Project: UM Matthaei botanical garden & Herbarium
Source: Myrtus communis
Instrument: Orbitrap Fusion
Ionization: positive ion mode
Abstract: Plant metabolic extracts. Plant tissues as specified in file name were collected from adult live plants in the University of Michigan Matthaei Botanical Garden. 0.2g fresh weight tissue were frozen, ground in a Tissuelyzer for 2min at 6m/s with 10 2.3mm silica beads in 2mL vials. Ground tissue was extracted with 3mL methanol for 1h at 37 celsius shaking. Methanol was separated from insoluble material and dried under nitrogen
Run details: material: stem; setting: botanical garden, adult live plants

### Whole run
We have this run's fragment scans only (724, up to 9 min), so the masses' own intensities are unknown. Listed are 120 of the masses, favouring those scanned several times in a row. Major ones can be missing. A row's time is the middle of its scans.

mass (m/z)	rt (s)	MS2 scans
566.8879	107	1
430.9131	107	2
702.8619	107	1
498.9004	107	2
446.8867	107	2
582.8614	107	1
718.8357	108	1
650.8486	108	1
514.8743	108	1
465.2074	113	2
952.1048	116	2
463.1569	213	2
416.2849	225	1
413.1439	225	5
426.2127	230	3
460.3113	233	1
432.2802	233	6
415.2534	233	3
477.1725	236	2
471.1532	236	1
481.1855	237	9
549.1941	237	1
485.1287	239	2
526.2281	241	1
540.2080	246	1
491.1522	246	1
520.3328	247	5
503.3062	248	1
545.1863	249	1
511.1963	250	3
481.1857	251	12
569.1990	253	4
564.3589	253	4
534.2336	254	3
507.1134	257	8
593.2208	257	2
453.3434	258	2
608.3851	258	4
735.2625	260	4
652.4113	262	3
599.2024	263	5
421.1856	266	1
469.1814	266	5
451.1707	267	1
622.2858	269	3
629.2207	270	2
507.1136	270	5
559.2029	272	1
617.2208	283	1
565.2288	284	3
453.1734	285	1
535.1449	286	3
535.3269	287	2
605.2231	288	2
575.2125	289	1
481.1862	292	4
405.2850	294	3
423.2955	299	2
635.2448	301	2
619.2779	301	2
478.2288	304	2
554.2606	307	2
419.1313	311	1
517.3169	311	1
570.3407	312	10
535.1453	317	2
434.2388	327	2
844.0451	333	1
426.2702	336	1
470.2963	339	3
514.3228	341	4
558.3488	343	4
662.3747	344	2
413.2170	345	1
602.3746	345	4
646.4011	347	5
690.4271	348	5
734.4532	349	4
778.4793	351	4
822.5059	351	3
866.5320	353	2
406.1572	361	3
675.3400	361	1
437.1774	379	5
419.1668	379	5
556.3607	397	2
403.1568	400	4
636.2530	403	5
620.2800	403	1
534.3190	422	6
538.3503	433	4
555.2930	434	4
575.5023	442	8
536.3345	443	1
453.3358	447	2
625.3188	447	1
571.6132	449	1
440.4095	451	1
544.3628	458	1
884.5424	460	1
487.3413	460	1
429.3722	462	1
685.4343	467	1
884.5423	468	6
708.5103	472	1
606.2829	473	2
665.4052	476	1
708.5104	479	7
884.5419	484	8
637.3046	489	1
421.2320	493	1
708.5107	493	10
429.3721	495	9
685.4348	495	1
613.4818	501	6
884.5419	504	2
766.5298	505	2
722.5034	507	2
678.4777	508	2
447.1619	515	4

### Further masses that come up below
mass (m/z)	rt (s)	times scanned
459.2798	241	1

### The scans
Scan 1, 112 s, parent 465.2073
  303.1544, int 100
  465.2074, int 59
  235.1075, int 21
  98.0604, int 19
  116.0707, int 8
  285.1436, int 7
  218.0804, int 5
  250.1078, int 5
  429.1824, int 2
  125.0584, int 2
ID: [M+H]+ of C19H32N2O11; a weak lead is COC1=C(NC(CCC(N)=O)COC2OC(CO)C(O)C(O)C2O)CC(O)(CO)CC1=O or something close to it. (p = 0.51).
Candidates for C19H32N2O11 [M+H]+, with the chance of each: COC1=C(NC(CCC(N)=O)COC2OC(CO)C(O)C(O)C2O)CC(O)(CO)CC1=O, p=38%; COC1=C(NC(CCC(N)=O)COC2C(CO)OC(O)C(O)C2O)CC(O)(CO)CC1=O, p=18%; COC1=C(NC(CO)CCC(N)=O)CC(CO)(OC2C(CO)OC(O)C(O)C2O)CC1=O, p=3%; other, p=41%
Fragment ions: 465.2074 = precursor; 303.1544 = C13H23N2O6+; 285.1436 = C13H21N2O5+; 250.1078 = C13H16NO4+; 235.1075 = C12H15N2O3+; 218.0804 = C12H12NO3+; 116.0707 = C5H10NO2+; 98.0604 = C5H8NO+

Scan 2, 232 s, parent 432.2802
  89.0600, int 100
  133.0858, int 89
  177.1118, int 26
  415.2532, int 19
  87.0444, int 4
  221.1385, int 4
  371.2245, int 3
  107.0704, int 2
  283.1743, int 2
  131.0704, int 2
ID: [M+NH4]+ of C18H38O10, probably Nonaethylene glycol, OCCOCCOCCOCCOCCOCCOCCOCCOCCO. (p = 0.88). Likely class: Organooxygen compounds.
Candidates for C18H38O10 [M+NH4]+, with the chance of each: Nonaethylene glycol, OCCOCCOCCOCCOCCOCCOCCOCCOCCO, p=88%; other, p=12%
Fragment ions: 415.2532 = C18H39O10+ (NH3 lost); 177.1118 = C8H17O4+; 133.0858 = C6H13O3+; 89.0600 = C4H9O2+; 87.0444 = C4H7O2+

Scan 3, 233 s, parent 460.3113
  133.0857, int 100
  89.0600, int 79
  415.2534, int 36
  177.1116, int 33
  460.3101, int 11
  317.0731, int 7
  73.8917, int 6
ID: [M+NH4]+ of C20H42O10; best candidate, uncertain: PEG-10EO, CCOCCOCCOCCOCCOCCOCCOCCOCCOCCO. (p = 0.53). Likely class: Organooxygen compounds.
Candidates for C20H42O10 [M+NH4]+, with the chance of each: PEG-10EO, CCOCCOCCOCCOCCOCCOCCOCCOCCOCCO, p=53%; other, p=47%
Fragment ions: 460.3101 = precursor; 415.2534 = C18H39O10+ (C2H7N lost); 177.1116 = C8H17O4+; 133.0857 = C6H13O3+; 89.0600 = C4H9O2+

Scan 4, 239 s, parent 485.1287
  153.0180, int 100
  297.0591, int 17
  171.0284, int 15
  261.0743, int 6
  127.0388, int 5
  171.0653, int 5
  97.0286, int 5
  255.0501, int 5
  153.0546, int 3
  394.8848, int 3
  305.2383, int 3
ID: [M+H]+ of C21H24O13; a weak lead is COc1cc(O)cc(OC)c1OC1OC(COC(=O)c2cc(O)c(O)c(O)c2)C(O)C(O)C1O or something close to it. (p = 0.53). Likely class: Organooxygen compounds.
Fragment ions: 255.0501 = C11H11O7+; 171.0653 = C8H11O4+; 171.0284 = C7H7O5+; 153.0180 = C7H5O4+; 127.0388 = C6H7O3+; 97.0286 = C5H5O2+

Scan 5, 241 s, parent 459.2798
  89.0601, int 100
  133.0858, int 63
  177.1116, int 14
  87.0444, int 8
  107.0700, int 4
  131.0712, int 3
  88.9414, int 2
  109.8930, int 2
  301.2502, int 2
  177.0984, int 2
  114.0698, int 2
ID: [M+H]+ of C20H42O11: decaethylene glycol, OCCOCCOCCOCCOCCOCCOCCOCCOCCOCCO. (p = 0.91). Likely class: Organooxygen compounds.
Candidates for C20H42O11 [M+H]+, with the chance of each: decaethylene glycol, OCCOCCOCCOCCOCCOCCOCCOCCOCCOCCO, p=91%; other, p=9%
Fragment ions: 177.1116 = C8H17O4+; 133.0858 = C6H13O3+; 89.0601 = C4H9O2+; 87.0444 = C4H7O2+

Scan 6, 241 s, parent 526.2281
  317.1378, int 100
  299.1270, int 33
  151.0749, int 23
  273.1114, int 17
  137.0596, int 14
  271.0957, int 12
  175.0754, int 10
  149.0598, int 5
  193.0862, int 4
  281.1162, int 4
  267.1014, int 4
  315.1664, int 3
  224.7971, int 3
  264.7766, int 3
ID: [M+NH4]+ of C25H32O11; a weak lead is 4,7'-Epoxy-3'-methoxy-4',5,9,9'-lignanetetrol 9'-glucoside, COc1cc(C2Oc3c(O)cc(CCCO)cc3C2COC2OC(CO)C(O)C(O)C2O)ccc1O or something close to it. (p = 0.52). Likely class: 2-arylbenzofuran flavonoids.
Candidates for C25H32O11 [M+NH4]+, with the chance of each: 4,7'-Epoxy-3'-methoxy-4',5,9,9'-lignanetetrol 9'-glucoside, COc1cc(C2Oc3c(O)cc(CCCO)cc3C2COC2OC(CO)C(O)C(O)C2O)ccc1O, p=28%; Massonianoside D, COc1cc(C2Oc3c(O)cc(CCCO)cc3C2CO)ccc1OC1OC(CO)C(O)C(O)C1O, p=4%; other, p=68%
Fragment ions: 317.1378 = C18H21O5+; 299.1270 = C18H19O4+; 281.1162 = C18H17O3+; 273.1114 = C16H17O4+; 271.0957 = C16H15O4+; 267.1014 = C17H15O3+; 193.0862 = C11H13O3+; 175.0754 = C11H11O2+; 151.0749 = C9H11O2+; 149.0598 = C9H9O2+; 137.0596 = C8H9O2+

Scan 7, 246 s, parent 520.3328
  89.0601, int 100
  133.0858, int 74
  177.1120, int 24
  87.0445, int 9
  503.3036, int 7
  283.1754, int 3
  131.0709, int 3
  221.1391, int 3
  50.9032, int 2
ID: Level 2: undecaethylene glycol | C22H46O12 | [M+NH4]+ | OCCOCCOCCOCCOCCOCCOCCOCCOCCOCCOCCO. Class: Organic oxygen compounds > Organooxygen compounds.
Fragment ions: 221.1391 = C10H21O5+; 177.1120 = C8H17O4+; 133.0858 = C6H13O3+; 131.0709 = C6H11O3+; 89.0601 = C4H9O2+; 87.0445 = C4H7O2+

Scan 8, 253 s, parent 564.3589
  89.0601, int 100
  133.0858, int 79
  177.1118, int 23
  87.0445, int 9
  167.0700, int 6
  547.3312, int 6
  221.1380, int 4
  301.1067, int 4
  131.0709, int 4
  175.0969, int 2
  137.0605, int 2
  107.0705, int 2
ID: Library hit: dodecaethylene glycol; C24H50O13; [M+NH4]+; OCCOCCOCCOCCOCCOCCOCCOCCOCCOCCOCCOCCO.
Fragment ions: 547.3312 = C24H51O13+ (NH3 lost); 221.1380 = C10H21O5+; 177.1118 = C8H17O4+; 175.0969 = C8H15O4+; 133.0858 = C6H13O3+; 131.0709 = C6H11O3+; 89.0601 = C4H9O2+; 87.0445 = C4H7O2+

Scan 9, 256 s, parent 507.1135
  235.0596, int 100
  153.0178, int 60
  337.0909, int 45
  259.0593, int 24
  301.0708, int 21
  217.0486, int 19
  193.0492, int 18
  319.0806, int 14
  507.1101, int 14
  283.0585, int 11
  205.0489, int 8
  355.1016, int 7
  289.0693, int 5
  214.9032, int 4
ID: [M+H]+ of C23H22O13; a weak lead is Cc1cc(=O)c2c(O)cc(O)c(C3OC(CO)C(O)C(O)C3OC(=O)c3cc(O)c(O)c(O)c3)c2o1 or something close to it. (p = 0.52). Likely class: Organooxygen compounds.
Candidates for C23H22O13 [M+H]+, with the chance of each: Cc1cc(=O)c2c(O)cc(O)c(C3OC(CO)C(O)C(O)C3OC(=O)c3cc(O)c(O)c(O)c3)c2o1, p=16%; Cc1cc(=O)c2c(O)cc(O)c(C3OC(COC(=O)c4cc(O)c(O)c(O)c4)C(O)C(O)C3O)c2o1, p=7%; Cc1cc(=O)c2c(O)c(C3OC(CO)C(O)C(O)C3OC(=O)c3cc(O)c(O)c(O)c3)c(O)cc2o1, p=5%; other, p=72%
Fragment ions: 507.1101 = precursor; 355.1016 = C16H19O9+; 337.0909 = C16H17O8+; 319.0806 = C16H15O7+; 301.0708 = C16H13O6+; 259.0593 = C14H11O5+; 235.0596 = C12H11O5+; 217.0486 = C12H9O4+; 205.0489 = C11H9O4+; 193.0492 = C10H9O4+; 153.0178 = C7H5O4+

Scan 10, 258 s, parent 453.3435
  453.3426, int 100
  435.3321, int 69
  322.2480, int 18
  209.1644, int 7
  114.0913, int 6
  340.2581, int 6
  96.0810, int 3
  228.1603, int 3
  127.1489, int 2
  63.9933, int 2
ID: [M+H]+ of C24H44N4O4; best candidate, uncertain: O=C1CCCCCNC(=O)CCCCCNC(=O)CCCCCNC(=O)CCCCCN1. (p = 0.63).
Candidates for C24H44N4O4 [M+H]+, with the chance of each: O=C1CCCCCNC(=O)CCCCCNC(=O)CCCCCNC(=O)CCCCCN1, p=63%; other, p=37%
Fragment ions: 453.3426 = precursor; 435.3321 = C24H43N4O3+ (H2O lost); 340.2581 = C18H34N3O3+; 322.2480 = C18H32N3O2+; 228.1603 = C12H22NO3+; 209.1644 = C12H21N2O+; 114.0913 = C6H12NO+; 96.0810 = C6H10N+

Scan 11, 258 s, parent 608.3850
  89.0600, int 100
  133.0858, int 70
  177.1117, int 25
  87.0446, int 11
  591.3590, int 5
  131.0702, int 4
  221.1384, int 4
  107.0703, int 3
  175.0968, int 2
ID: Level 3: C26H54O14 | [M+NH4]+ | HO-PEG13-OH or isomer | C(COCCOCCOCCOCCOCCOCCOCCOCCOCCOCCO)OCCOCCO.
Fragment ions: 221.1384 = C10H21O5+; 177.1117 = C8H17O4+; 133.0858 = C6H13O3+; 89.0600 = C4H9O2+; 87.0446 = C4H7O2+

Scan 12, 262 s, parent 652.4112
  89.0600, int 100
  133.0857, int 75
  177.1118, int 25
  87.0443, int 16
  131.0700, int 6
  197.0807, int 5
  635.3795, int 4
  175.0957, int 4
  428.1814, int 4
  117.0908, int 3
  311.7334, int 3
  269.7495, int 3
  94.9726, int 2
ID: Tentative: HO-PEG14-OH (C28H58O15, [M+NH4]+), OCCOCCOCCOCCOCCOCCOCCOCCOCCOCCOCCOCCOCCOCCO, or a close isomer.
Fragment ions: 177.1118 = C8H17O4+; 175.0957 = C8H15O4+; 133.0857 = C6H13O3+; 131.0700 = C6H11O3+; 117.0908 = C6H13O2+; 89.0600 = C4H9O2+; 87.0443 = C4H7O2+

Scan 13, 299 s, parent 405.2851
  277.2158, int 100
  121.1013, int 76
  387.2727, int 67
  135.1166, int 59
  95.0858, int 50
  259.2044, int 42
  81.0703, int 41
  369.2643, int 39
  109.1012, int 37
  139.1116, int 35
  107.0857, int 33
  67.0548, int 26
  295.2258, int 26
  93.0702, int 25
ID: A weak lead: MG 18:1;O3, C21H40O7, [M+H]+. (p = 0.50).
Fragment ions: 387.2727 = C21H39O6+ (H2O lost); 369.2643 = C21H37O5+ (2 H2O lost); 295.2258 = C18H31O3+; 277.2158 = C18H29O2+; 139.1116 = C9H15O+; 135.1166 = C10H15+; 121.1013 = C9H13+; 109.1012 = C8H13+; 107.0857 = C8H11+; 95.0858 = C7H11+; 93.0702 = C7H9+; 81.0703 = C6H9+; 67.0548 = C5H7+

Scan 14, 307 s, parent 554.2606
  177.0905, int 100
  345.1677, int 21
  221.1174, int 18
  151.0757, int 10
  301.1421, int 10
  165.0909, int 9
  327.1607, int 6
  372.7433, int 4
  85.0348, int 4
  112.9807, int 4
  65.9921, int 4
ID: [M+NH4]+ of C27H36O11; a weak lead is COc1ccc(C2Oc3c(OC)cc(CCCO)cc3C2COC2OC(CO)C(O)C(O)C2O)cc1OC or something close to it. (p = 0.50).
Fragment ions: 327.1607 = C20H23O4+; 221.1174 = C13H17O3+; 177.0905 = C11H13O2+; 165.0909 = C10H13O2+; 151.0757 = C9H11O2+

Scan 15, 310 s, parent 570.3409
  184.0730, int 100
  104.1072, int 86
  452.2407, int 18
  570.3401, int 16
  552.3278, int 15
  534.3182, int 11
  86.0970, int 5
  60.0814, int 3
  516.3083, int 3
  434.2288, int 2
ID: A weak lead: LPC 18:1;O3, C26H52NO10P, [M+H]+. (p = 0.95).
Fragment ions: 570.3401 = precursor; 552.3278 = C26H51NO9P+ (H2O lost); 534.3182 = C26H49NO8P+ (2 H2O lost); 452.2407 = C20H39NO8P+; 184.0730 = C5H15NO4P+; 104.1072 = C5H14NO+; 86.0970 = C5H12N+

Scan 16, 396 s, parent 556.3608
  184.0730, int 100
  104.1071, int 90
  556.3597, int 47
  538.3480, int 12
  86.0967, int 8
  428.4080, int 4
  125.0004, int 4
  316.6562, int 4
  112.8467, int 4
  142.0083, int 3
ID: A weak lead: LPC 18:0;O2, C26H54NO9P, [M+H]+. (p = 0.79).
Fragment ions: 556.3597 = precursor; 184.0730 = C5H15NO4P+; 104.1071 = C5H14NO+; 86.0967 = C5H12N+

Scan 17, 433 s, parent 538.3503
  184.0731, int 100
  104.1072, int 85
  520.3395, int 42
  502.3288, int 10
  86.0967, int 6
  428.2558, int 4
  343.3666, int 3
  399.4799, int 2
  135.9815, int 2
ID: Probably LPC 18:1;O, C26H52NO8P, as [M+H]+. (p = 0.90).
Fragment ions: 520.3395 = C26H51NO7P+ (H2O lost); 502.3288 = C26H49NO6P+ (2 H2O lost); 184.0731 = C5H15NO4P+; 104.1072 = C5H14NO+; 86.0967 = C5H12N+

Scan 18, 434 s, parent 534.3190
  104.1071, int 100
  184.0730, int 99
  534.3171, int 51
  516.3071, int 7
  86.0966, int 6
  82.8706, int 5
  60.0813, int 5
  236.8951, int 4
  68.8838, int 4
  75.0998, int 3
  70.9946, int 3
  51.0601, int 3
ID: Probably PC 18:2, C26H48NO8P, as [M+H]+. (p = 0.88).
Fragment ions: 534.3171 = precursor; 516.3071 = C26H47NO7P+ (H2O lost); 184.0730 = C5H15NO4P+; 104.1071 = C5H14NO+; 86.0966 = C5H12N+; 60.0813 = C3H10N+

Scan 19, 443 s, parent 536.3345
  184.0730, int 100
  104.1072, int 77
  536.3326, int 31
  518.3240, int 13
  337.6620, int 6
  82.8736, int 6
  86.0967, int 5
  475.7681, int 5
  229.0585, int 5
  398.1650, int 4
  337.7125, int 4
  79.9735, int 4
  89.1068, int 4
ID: A weak lead: LPC 18:2;O, C26H50NO8P, [M+H]+. (p = 0.93).
Fragment ions: 536.3326 = precursor; 518.3240 = C26H49NO7P+ (H2O lost); 184.0730 = C5H15NO4P+; 104.1072 = C5H14NO+; 86.0967 = C5H12N+

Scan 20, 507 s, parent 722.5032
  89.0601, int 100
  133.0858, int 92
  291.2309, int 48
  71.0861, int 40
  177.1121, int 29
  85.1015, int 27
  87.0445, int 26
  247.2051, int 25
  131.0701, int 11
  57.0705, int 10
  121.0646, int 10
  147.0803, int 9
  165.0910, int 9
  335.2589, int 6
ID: [M+NH4]+ of C37H68O12; a weak lead is CCCCCCCCCc1ccc(OCCOCCOCCOCCOCCOCCOCCOCCOCCOCCOCCO)cc1 or something close to it. (p = 0.53). Likely class: Phenol ethers.
Candidates for C37H68O12 [M+NH4]+, with the chance of each: CCCCCCCCCc1ccc(OCCOCCOCCOCCOCCOCCOCCOCCOCCOCCOCCO)cc1, p=37%; CCCCCCC(C)(C)c1ccc(OCCOCCOCCOCCOCCOCCOCCOCCOCCOCCOCCO)cc1, p=11%; CCC(C)CCC(CC)c1ccc(OCCOCCOCCOCCOCCOCCOCCOCCOCCOCCOCCO)cc1, p=6%; other, p=46%
Fragment ions: 335.2589 = C21H35O3+; 291.2309 = C19H31O2+; 247.2051 = C17H27O+; 177.1121 = C8H17O4+; 165.0910 = C10H13O2+; 147.0803 = C10H11O+; 133.0858 = C6H13O3+; 131.0701 = C6H11O3+; 121.0646 = C8H9O+; 89.0601 = C4H9O2+; 87.0445 = C4H7O2+; 85.1015 = C6H13+; 71.0861 = C5H11+; 57.0705 = C4H9+

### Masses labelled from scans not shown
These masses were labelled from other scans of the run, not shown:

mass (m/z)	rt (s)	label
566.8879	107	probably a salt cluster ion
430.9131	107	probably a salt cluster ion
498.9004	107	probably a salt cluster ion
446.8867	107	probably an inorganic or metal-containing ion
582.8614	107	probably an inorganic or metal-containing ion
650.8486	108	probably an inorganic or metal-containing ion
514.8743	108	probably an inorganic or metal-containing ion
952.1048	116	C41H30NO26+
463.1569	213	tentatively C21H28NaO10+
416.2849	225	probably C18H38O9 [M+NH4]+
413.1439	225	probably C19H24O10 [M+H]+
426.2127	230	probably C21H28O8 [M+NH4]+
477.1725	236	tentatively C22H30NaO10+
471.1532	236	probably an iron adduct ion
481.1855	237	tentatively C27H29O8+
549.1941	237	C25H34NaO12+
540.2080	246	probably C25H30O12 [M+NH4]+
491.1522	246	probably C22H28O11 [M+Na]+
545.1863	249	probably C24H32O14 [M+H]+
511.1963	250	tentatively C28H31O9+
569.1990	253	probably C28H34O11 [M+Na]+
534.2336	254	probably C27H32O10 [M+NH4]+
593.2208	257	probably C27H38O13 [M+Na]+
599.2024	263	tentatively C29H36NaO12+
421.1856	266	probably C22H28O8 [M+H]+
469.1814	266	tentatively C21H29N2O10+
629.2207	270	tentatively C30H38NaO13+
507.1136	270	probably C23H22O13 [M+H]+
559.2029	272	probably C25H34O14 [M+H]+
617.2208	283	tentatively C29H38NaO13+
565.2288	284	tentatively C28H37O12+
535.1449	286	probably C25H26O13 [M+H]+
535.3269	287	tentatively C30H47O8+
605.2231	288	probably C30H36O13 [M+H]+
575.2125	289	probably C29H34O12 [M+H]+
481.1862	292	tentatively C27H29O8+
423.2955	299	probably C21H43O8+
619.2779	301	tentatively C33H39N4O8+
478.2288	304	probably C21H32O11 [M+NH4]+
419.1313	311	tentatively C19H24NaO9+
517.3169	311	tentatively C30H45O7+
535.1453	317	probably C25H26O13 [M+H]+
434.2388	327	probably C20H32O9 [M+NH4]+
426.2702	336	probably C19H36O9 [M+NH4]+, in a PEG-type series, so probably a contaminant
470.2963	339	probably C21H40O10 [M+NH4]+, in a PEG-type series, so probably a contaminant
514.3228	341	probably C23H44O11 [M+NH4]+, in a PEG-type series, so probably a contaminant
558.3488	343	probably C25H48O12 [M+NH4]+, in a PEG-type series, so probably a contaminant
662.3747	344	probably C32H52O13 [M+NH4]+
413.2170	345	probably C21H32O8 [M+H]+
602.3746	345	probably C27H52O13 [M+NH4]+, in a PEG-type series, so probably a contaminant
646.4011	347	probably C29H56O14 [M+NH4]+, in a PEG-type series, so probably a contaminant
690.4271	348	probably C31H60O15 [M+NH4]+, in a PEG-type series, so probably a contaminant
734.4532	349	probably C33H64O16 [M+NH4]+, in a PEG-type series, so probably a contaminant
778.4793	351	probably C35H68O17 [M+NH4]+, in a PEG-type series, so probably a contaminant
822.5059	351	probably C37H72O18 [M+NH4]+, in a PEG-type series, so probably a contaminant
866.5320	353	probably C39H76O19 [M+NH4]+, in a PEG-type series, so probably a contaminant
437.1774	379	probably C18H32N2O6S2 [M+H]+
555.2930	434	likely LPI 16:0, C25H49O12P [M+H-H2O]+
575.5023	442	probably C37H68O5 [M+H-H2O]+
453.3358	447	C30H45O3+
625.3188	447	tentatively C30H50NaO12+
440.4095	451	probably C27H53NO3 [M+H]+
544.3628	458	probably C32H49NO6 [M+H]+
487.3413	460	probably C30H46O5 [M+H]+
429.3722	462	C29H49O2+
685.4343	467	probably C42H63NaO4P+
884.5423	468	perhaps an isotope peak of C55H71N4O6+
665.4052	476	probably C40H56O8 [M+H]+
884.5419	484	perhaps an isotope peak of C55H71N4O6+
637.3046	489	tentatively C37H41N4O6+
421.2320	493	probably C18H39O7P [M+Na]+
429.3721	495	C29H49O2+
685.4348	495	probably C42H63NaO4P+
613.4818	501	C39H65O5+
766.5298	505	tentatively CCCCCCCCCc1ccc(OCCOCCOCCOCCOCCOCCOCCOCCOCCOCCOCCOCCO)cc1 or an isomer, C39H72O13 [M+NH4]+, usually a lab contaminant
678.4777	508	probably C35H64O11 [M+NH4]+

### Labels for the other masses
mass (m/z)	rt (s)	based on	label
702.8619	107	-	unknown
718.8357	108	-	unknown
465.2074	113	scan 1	tentatively COC1=C(NC(CCC(N)=O)COC2OC(CO)C(O)C(O)C2O)CC(O)(CO)CC1=O or an isomer, C19H32N2O11 [M+H]+
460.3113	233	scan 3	tentatively PEG-10EO, C20H42O10 [M+NH4]+, usually a lab contaminant
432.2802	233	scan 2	likely Nonaethylene glycol, C18H38O10 [M+NH4]+, usually a lab contaminant
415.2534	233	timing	probably [M+H]+ of the molecule that gives 432.2802 (likely Nonaethylene glycol), usually a lab contaminant
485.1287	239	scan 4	tentatively COc1cc(O)cc(OC)c1OC1OC(COC(=O)c2cc(O)c(O)c(O)c2)C(O)C(O)C1O or an isomer, C21H24O13 [M+H]+
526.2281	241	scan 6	tentatively 4,7'-Epoxy-3'-methoxy-4',5,9,9'-lignanetetrol 9'-glucoside or an isomer, C25H32O11 [M+NH4]+
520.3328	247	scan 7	putatively undecaethylene glycol, C22H46O12 [M+NH4]+, usually a lab contaminant
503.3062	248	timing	probably [M+H]+ of the molecule that gives 520.3328 (putatively undecaethylene glycol), usually a lab contaminant
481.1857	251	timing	probably [M+H-2H2O]+ of the molecule that gives 534.2336 (C27H32O10)
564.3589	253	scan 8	putatively dodecaethylene glycol, C24H50O13 [M+NH4]+, usually a lab contaminant
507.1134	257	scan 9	tentatively Cc1cc(=O)c2c(O)cc(O)c(C3OC(CO)C(O)C(O)C3OC(=O)c3cc(O)c(O)c(O)c3)c2o1 or an isomer, C23H22O13 [M+H]+
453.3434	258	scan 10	tentatively O=C1CCCCCNC(=O)CCCCCNC(=O)CCCCCNC(=O)CCCCCN1, C24H44N4O4 [M+H]+, usually a lab contaminant
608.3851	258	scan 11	tentatively HO-PEG13-OH or an isomer, C26H54O14 [M+NH4]+, usually a lab contaminant
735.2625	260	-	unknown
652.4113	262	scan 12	tentatively HO-PEG14-OH or an isomer, C28H58O15 [M+NH4]+, usually a lab contaminant
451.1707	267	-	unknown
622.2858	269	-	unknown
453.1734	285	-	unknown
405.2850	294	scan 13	tentatively MG 18:1;O3, C21H40O7 [M+H]+
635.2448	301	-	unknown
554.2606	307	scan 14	tentatively COc1ccc(C2Oc3c(OC)cc(CCCO)cc3C2COC2OC(CO)C(O)C(O)C2O)cc1OC or an isomer, C27H36O11 [M+NH4]+
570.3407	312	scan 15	tentatively LPC 18:1;O3, C26H52NO10P [M+H]+
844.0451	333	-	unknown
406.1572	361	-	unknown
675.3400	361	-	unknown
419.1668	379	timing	probably [M+H-H2O]+ of the molecule that gives 437.1774 (C18H32N2O6S2)
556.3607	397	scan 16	tentatively LPC 18:0;O2, C26H54NO9P [M+H]+
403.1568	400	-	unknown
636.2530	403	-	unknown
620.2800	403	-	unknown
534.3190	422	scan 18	likely PC 18:2, C26H48NO8P [M+H]+
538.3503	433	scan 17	likely LPC 18:1;O, C26H52NO8P [M+H]+
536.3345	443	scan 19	tentatively LPC 18:2;O, C26H50NO8P [M+H]+
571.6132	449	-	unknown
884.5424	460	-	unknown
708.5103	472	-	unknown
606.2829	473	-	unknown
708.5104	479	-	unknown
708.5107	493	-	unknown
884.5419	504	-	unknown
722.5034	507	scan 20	tentatively CCCCCCCCCc1ccc(OCCOCCOCCOCCOCCOCCOCCOCCOCCOCCOCCO)cc1 or an isomer, C37H68O12 [M+NH4]+, usually a lab contaminant
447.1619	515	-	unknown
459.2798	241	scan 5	decaethylene glycol, C20H42O11 [M+H]+, usually a lab contaminant

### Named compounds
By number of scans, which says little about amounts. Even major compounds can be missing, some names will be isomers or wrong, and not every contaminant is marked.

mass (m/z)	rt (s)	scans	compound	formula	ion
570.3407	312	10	tentatively LPC 18:1;O3	C26H52NO10P	[M+H]+
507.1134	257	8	tentatively Cc1cc(=O)c2c(O)cc(O)c(C3OC(CO)C(O)C(O)C3OC(=O)c3cc(O)c(O)c(O)c3)c2o1 or an isomer	C23H22O13	[M+H]+
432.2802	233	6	likely Nonaethylene glycol, usually a lab contaminant	C18H38O10	[M+NH4]+
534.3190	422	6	likely PC 18:2	C26H48NO8P	[M+H]+
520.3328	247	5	putatively undecaethylene glycol, usually a lab contaminant	C22H46O12	[M+NH4]+
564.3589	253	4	putatively dodecaethylene glycol, usually a lab contaminant	C24H50O13	[M+NH4]+
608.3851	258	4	tentatively HO-PEG13-OH or an isomer, usually a lab contaminant	C26H54O14	[M+NH4]+
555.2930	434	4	likely LPI 16:0	C25H49O12P	[M+H-H2O]+
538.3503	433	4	likely LPC 18:1;O	C26H52NO8P	[M+H]+
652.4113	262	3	tentatively HO-PEG14-OH or an isomer, usually a lab contaminant	C28H58O15	[M+NH4]+
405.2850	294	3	tentatively MG 18:1;O3	C21H40O7	[M+H]+
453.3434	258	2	tentatively O=C1CCCCCNC(=O)CCCCCNC(=O)CCCCCNC(=O)CCCCCN1, usually a lab contaminant	C24H44N4O4	[M+H]+
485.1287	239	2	tentatively COc1cc(O)cc(OC)c1OC1OC(COC(=O)c2cc(O)c(O)c(O)c2)C(O)C(O)C1O or an isomer	C21H24O13	[M+H]+
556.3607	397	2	tentatively LPC 18:0;O2	C26H54NO9P	[M+H]+
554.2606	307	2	tentatively COc1ccc(C2Oc3c(OC)cc(CCCO)cc3C2COC2OC(CO)C(O)C(O)C2O)cc1OC or an isomer	C27H36O11	[M+NH4]+
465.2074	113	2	tentatively COC1=C(NC(CCC(N)=O)COC2OC(CO)C(O)C(O)C2O)CC(O)(CO)CC1=O or an isomer	C19H32N2O11	[M+H]+
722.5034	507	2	tentatively CCCCCCCCCc1ccc(OCCOCCOCCOCCOCCOCCOCCOCCOCCOCCOCCO)cc1 or an isomer, usually a lab contaminant	C37H68O12	[M+NH4]+
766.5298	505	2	tentatively CCCCCCCCCc1ccc(OCCOCCOCCOCCOCCOCCOCCOCCOCCOCCOCCOCCO)cc1 or an isomer, usually a lab contaminant	C39H72O13	[M+NH4]+
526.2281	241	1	tentatively 4,7'-Epoxy-3'-methoxy-4',5,9,9'-lignanetetrol 9'-glucoside or an isomer	C25H32O11	[M+NH4]+
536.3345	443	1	tentatively LPC 18:2;O	C26H50NO8P	[M+H]+
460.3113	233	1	tentatively PEG-10EO, usually a lab contaminant	C20H42O10	[M+NH4]+
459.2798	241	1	decaethylene glycol, usually a lab contaminant	C20H42O11	[M+H]+